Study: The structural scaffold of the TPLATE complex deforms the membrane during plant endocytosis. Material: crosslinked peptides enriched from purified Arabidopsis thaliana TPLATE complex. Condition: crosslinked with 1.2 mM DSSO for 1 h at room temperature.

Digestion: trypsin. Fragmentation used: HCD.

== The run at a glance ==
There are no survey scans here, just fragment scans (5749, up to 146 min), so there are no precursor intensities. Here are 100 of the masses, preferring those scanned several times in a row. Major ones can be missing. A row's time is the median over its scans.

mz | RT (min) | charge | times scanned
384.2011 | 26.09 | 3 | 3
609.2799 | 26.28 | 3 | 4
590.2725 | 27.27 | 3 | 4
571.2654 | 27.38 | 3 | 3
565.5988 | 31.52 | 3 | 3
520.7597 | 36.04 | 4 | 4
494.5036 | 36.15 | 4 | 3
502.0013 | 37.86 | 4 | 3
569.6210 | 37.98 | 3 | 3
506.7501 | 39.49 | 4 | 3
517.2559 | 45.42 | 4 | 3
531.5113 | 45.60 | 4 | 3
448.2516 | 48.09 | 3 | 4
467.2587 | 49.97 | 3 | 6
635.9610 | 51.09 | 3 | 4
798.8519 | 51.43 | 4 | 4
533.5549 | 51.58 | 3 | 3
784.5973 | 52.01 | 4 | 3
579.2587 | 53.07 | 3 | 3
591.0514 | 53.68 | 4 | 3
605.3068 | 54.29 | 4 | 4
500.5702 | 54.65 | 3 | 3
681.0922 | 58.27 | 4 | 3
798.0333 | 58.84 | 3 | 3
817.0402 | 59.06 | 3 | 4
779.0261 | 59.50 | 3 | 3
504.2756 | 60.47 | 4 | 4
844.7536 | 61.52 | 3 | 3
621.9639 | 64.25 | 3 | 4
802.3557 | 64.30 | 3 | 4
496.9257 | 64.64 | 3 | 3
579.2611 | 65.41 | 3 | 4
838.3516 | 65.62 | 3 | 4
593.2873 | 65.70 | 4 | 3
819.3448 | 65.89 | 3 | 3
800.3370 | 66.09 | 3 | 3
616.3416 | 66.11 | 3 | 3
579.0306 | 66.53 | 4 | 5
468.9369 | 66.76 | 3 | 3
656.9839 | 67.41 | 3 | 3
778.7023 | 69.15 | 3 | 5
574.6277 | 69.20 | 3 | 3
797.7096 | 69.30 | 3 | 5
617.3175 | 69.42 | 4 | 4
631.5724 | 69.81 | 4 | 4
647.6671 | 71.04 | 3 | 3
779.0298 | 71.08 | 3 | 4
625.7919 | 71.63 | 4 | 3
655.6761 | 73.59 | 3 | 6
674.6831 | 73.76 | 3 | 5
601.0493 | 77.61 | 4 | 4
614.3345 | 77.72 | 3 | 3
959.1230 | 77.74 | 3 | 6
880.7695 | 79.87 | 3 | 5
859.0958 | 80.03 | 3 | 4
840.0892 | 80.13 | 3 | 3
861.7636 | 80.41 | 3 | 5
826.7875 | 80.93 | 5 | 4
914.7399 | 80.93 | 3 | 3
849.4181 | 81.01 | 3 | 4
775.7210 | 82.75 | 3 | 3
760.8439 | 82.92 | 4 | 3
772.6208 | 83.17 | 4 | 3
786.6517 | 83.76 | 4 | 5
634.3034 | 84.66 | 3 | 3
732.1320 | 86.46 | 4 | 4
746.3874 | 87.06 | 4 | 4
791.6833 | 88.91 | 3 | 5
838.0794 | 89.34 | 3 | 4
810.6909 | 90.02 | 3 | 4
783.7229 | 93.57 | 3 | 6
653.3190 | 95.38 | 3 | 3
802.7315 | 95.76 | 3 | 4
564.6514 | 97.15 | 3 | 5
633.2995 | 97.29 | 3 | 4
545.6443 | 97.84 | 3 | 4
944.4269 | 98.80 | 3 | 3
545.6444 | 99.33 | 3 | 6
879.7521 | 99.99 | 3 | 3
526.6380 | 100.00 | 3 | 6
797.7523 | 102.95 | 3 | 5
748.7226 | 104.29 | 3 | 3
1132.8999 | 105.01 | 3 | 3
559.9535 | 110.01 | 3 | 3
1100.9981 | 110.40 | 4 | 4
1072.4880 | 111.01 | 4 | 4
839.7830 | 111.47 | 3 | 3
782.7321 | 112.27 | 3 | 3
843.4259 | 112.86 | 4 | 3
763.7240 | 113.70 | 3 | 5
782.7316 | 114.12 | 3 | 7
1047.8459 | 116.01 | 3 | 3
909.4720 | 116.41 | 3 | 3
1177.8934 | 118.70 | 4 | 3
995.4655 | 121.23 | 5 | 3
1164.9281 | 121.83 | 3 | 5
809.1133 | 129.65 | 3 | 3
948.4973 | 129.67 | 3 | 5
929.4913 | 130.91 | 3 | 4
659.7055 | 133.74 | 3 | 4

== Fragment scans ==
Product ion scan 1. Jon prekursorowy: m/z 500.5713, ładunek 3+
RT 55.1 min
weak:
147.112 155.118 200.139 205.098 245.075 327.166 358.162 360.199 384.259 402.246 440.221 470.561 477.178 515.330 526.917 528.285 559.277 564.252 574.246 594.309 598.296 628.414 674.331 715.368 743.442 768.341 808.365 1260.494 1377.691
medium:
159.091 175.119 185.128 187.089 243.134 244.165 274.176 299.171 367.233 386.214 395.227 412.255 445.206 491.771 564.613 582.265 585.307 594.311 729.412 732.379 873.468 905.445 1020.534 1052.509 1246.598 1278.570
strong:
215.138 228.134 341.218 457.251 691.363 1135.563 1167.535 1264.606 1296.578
Fragment matches: 175.119 y1; 360.199 y3; 457.251 y4; 528.285 y5; 585.307 y6; 732.379 y7; 582.265 b6; 768.341 b7; 440.221 y4-NH3; 564.252 b6-H2O; 159.091 Imm-W
Call: SGHQTAWFGAPGQR
How sure: strong, 90%
From: Uncharacterized protein F15D2.27 (F15D2.27, Q9C7R5)

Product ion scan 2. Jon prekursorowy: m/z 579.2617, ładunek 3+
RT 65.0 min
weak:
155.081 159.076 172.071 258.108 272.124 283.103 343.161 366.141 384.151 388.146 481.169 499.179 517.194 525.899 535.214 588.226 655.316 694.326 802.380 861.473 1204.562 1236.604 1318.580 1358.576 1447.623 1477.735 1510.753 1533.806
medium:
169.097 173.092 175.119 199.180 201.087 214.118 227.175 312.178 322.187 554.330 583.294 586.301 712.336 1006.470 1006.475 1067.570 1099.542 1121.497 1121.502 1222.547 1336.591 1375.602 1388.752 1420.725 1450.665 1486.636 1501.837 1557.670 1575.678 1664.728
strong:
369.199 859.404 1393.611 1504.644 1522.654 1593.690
Fragment matches: 175.119 y1; 369.199 y2; 583.294 y4; 712.336 y5; 859.404 y6; 1006.475 y7; 1121.502 y8; 1222.547 y9; 1336.591 y10; 1393.611 y11; 1522.654 y12; 1593.690 y13; 1664.728 y14; 214.118 b3; 343.161 b4; 694.326 y5-H2O; 1318.580 y10-H2O; 1375.602 y11-H2O; 1504.644 y12-H2O; 1575.678 y13-H2O; 172.071 internal-GN; 173.092 internal-AE-CO; 201.087 internal-AE; 258.108 internal-AEG; 272.124 internal-AAE; 388.146 internal-GNTD
Call: AAAEGNTDFFEVDH(cam)R
How sure: moderate, 70%
From: hypothetical protein (AXX17_At5g56720, A0A178UDG0), if the peptide is right

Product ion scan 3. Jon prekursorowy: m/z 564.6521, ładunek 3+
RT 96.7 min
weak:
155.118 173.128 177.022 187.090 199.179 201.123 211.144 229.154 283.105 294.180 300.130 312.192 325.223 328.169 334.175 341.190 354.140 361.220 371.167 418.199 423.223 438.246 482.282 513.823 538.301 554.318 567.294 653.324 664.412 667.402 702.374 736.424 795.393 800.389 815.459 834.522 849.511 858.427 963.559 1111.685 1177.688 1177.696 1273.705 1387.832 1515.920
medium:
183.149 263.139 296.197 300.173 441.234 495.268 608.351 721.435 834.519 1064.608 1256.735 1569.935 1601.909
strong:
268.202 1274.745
Fragment matches: 294.180 y2; 608.351 y5; 721.435 y6; 361.220 y6 2+; 963.559 y8; 482.282 y8 2+
Call: KQMDILIELKDAFK
How sure: strong, 90%
From: Phosphate transporter PHO1 homolog 1 (PHO1-H1, Q93ZF5)

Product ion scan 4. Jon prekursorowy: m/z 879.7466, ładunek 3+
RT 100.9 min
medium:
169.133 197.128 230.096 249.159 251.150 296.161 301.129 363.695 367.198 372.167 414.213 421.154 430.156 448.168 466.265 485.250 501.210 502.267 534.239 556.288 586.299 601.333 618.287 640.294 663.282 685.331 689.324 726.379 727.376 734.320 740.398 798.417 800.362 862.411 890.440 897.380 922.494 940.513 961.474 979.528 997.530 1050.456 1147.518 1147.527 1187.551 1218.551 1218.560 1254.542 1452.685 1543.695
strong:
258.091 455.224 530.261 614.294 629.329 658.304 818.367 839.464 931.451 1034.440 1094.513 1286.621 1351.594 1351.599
Fragment matches: 455.224 y4; 618.287 y5; 689.324 y6; 818.367 y7; 931.451 y8; 1094.513 y9; 1254.542 y10; 1351.599 y11; 197.128 b2; 466.265 b5; 629.329 b6; 726.379 b7; 839.464 b8; 940.513 b9; 997.530 b10; 1286.621 b13; 1543.695 b15; 800.362 y7-H2O; 922.494 b9-H2O; 979.528 b10-H2O; 169.133 a2; 601.333 a6; 230.096 internal-PC(cam)-CO; 251.150 internal-HL; 258.091 internal-PC(cam); 296.161 internal-PPT; 301.129 internal-YH; 367.198 internal-PPTA; 372.167 internal-AYH; 414.213 internal-YHL; 421.154 internal-PC(cam)Y; 485.250 internal-AYHL; 501.210 internal-EAYH; 530.261 internal-PPTAY; 534.239 internal-PC(cam)YI; 663.282 internal-PC(cam)YIE; 734.320 internal-PC(cam)YIEA
Call: VPPTAYPLTGSSDPC(cam)YIEAYHLAD
How sure: very strong, 98%
From: Protein TPLATE (TPLATE, F4J8D3)

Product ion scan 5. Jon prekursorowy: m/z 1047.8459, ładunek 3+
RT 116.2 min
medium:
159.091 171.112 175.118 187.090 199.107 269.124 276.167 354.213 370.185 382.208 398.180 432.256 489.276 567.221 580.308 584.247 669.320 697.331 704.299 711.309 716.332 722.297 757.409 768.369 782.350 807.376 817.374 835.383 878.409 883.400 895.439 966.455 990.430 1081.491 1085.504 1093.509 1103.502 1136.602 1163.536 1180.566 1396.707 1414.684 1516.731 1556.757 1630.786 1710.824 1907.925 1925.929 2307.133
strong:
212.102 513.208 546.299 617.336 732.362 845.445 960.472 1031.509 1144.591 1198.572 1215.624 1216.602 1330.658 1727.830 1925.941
Fragment matches: 175.118 y1; 276.167 y2; 432.256 y4; 489.276 y5; 546.299 y6; 617.336 y7; 732.362 y8; 845.445 y9; 960.472 y10; 1031.509 y11; 1144.591 y12; 1215.624 y13; 1330.658 y14; 1516.731 y15; 1630.786 y16; 1727.830 y17; 1925.941 y19; 2307.133 y24; 835.383 b8; 1103.502 b12; 1414.684 b15; 807.376 y16-NH3 2+; 1907.925 y19-H2O; 716.332 b7-H2O; 817.374 b8-H2O; 1198.572 b13-H2O; 171.112 internal-GI; 199.107 internal-TP; 212.102 internal-PN; 269.124 internal-PGGG; 382.208 internal-PGGGI; 398.180 internal-PNW; 513.208 internal-PNWD; 584.247 internal-PNWDA; 697.331 internal-PNWDAL; 711.309 internal-PTPNWD; 159.091 Imm-W
Call: ILSDTGM(ox)TPGGGIPTPNWDALADIDAGGGVTR
How sure: very strong, 99%
From: SH3 domain-containing protein (TASH3, F4IL68)

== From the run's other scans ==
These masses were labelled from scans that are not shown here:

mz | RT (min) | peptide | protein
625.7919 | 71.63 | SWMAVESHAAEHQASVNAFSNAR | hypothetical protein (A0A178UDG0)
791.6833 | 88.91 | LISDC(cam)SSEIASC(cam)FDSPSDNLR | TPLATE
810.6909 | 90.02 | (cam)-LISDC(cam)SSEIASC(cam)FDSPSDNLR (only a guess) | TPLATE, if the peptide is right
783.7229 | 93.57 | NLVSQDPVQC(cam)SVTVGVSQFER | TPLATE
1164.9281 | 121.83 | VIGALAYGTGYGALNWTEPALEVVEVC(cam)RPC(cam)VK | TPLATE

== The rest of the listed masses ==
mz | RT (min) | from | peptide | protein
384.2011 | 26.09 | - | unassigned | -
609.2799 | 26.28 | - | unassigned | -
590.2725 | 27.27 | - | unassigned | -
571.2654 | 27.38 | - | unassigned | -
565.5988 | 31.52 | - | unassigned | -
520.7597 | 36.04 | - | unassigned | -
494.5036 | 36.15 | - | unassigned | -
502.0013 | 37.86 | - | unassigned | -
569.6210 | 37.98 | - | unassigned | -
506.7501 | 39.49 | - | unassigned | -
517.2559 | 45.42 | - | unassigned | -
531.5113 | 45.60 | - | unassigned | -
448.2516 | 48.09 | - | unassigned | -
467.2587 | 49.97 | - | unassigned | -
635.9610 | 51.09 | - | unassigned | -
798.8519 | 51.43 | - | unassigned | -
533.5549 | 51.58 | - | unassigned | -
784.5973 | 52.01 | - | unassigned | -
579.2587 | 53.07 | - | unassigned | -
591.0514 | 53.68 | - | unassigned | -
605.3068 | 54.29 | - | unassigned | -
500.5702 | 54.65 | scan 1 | SGHQTAWFGAPGQR | F15D2.27
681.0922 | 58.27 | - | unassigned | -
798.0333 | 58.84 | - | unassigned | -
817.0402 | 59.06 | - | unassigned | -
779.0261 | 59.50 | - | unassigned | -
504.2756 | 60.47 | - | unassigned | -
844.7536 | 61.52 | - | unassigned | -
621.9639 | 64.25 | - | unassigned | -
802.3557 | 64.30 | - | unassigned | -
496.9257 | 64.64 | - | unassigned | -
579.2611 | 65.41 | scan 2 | AAAEGNTDFFEVDH(cam)R (uncertain) | hypothetical protein (A0A178UDG0), if the peptide is right
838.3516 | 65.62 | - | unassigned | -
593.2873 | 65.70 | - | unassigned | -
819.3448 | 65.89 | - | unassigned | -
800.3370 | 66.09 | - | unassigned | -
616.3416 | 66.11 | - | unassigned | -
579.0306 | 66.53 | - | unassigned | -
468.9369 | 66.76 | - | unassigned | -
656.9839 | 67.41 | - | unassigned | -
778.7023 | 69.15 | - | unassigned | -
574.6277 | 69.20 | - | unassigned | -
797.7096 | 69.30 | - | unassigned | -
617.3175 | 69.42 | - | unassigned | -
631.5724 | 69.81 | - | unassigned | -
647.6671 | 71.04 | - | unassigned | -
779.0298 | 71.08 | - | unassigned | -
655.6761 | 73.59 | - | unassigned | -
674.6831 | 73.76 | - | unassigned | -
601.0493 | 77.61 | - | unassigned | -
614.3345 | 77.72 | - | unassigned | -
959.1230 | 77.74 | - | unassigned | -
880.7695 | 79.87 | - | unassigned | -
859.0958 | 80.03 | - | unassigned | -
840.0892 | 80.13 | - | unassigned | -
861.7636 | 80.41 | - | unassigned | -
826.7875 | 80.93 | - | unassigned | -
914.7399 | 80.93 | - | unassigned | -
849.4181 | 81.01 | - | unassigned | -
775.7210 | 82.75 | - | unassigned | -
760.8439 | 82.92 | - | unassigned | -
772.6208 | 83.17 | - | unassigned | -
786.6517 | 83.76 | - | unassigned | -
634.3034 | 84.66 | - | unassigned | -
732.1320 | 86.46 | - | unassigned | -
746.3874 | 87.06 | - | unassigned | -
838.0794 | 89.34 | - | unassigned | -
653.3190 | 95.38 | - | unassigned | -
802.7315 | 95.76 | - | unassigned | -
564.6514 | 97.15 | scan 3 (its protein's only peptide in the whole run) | KQMDILIELKDAFK | PHO1-H1 (rests on one peptide)
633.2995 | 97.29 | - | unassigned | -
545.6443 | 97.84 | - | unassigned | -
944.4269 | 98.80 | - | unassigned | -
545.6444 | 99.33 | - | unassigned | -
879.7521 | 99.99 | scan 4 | VPPTAYPLTGSSDPC(cam)YIEAYHLAD | TPLATE
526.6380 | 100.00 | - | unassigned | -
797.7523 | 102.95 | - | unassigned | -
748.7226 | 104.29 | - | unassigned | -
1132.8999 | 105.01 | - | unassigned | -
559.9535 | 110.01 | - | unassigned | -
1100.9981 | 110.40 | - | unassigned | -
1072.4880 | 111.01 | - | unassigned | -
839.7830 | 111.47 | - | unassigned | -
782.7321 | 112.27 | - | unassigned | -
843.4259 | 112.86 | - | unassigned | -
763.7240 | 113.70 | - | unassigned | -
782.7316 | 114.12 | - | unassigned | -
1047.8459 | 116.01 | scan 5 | ILSDTGM(ox)TPGGGIPTPNWDALADIDAGGGVTR | TASH3
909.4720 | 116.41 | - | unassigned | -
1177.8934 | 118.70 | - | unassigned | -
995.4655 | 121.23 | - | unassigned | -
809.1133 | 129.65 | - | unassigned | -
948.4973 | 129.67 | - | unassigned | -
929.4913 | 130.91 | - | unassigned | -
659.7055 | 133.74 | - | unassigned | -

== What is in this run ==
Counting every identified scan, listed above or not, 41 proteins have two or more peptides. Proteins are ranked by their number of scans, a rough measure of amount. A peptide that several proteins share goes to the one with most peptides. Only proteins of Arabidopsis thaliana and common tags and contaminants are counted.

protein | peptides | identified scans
Protein TPLATE (TPLATE, F4J8D3) | 27 | 60
Transducin/WD40 repeat-like superfamily protein (AN1_LOCUS15418, A0A654FHP1) | 24 | 33
Calcium-binding EF hand family protein (AN1_LOCUS2300, A0A654ECX6) | 18 | 30
Transducin/WD40 repeat-like superfamily protein (TWD40-2, F4KIH8) | 21 | 27
SH3 domain-containing protein (TASH3, F4IL68) | 13 | 27
hypothetical protein (AXX17_At5g56720, A0A178UDG0) | 9 | 14
RAF-like serine/threonine-protein kinase 20 (RAF20, Q9SAJ2) | 9 | 13
Calcium-binding EF hand family protein (ATEH1, Q9LM78) | 6 | 11
Uncharacterized protein (AXX17_At3g44550, A0A178V8C7) | 7 | 7
Flocculation protein (DUF1296) (At3g07660, Q0WUY5) | 4 | 7
Acetyl-CoA carboxylase 2 (ACC2, F4I1L3) | 6 | 6
Protein RRC1 (RRC1, Q9C5J3) | 4 | 6
Spliceosome-associated protein 130 A (SAP130A, P0DKL4) | 4 | 4
Tubulin beta-4 chain (TUBB4, P24636) | 4 | 4
Biotin carboxylase, chloroplastic (CAC2, O04983) | 4 | 4
Uncharacterized protein (C24_LOCUS7997, A0A5S9WZ03) | 4 | 4
Ricin B-like lectin EULS3 (EULS3, Q945P1) | 3 | 4
Nuclear transport factor 2 (NTF2, Q9FME2) | 3 | 4
Regulator of Vps4 activity in the MVB pathway protein (AN1_LOCUS3453, A0A654EF48) | 3 | 4
Trypsin (P00761, Sus scrofa), a common contaminant | 2 | 4
Protein PHYTOCHROME-DEPENDENT LATE-FLOWERING (PHL, F4IDB2) | 3 | 3
Eukaryotic translation initiation factor 5A-2 (ELF5A-2, Q93VP3) | 3 | 3
DExH-box ATP-dependent RNA helicase DExH12 (BRR2A, Q9SYP1) | 3 | 3
Eukaryotic translation initiation factor 4G (EIF4G, Q76E23) | 3 | 3
Polyadenylate-binding protein 4 (PAB4, O22173) | 3 | 3
Protein kinase domain-containing protein (At1g16270, A0A5S9UQU0) | 3 | 3
Tubulin alpha-2 chain (TUBA2, B9DGT7) | 2 | 3
RuvB-like helicase (AT9943_LOCUS23344, A0A7G2FL66) | 2 | 3
110 kDa U5 small nuclear ribonucleoprotein component CLO (CLO, Q9LNC5) | 2 | 2
Actin-related protein 7 (ARP7, Q8L4Y5) | 2 | 2
S-adenosylmethionine synthase 4 (METK4, Q9LUT2) (or a close relative) | 2 | 2
Tubulin beta-7 chain (TUBB7, P29515) | 2 | 2
DEAD-box ATP-dependent RNA helicase 37 (RH37, Q84W89) | 2 | 2
Actin-7 (ACT7, P53492) | 2 | 2
SUPPRESSOR-OF-WHITE-APRICOT/SURP RNA-binding domain containing protein 1 (SWAP1, O49570) | 2 | 2
Heat shock 70 kDa protein 4 (HSP70-4, Q9LHA8) (or a close relative) | 2 | 2
RAF-like serine/threonine-protein kinase 24 (RAF24, O64768) | 2 | 2
Carbon catabolite repressor protein 4 homolog 1 (CCR4-1, Q8W0Z9) | 2 | 2
Keratin, type II cytoskeletal 2 epidermal (KRT2, P35908, Homo sapiens), a common contaminant | 2 | 2
Uncharacterized protein F15D2.27 (F15D2.27, Q9C7R5) | 2 | 2
Coatomer subunit zeta (AT9943_LOCUS1327, A0A7G2DVM6) | 2 | 2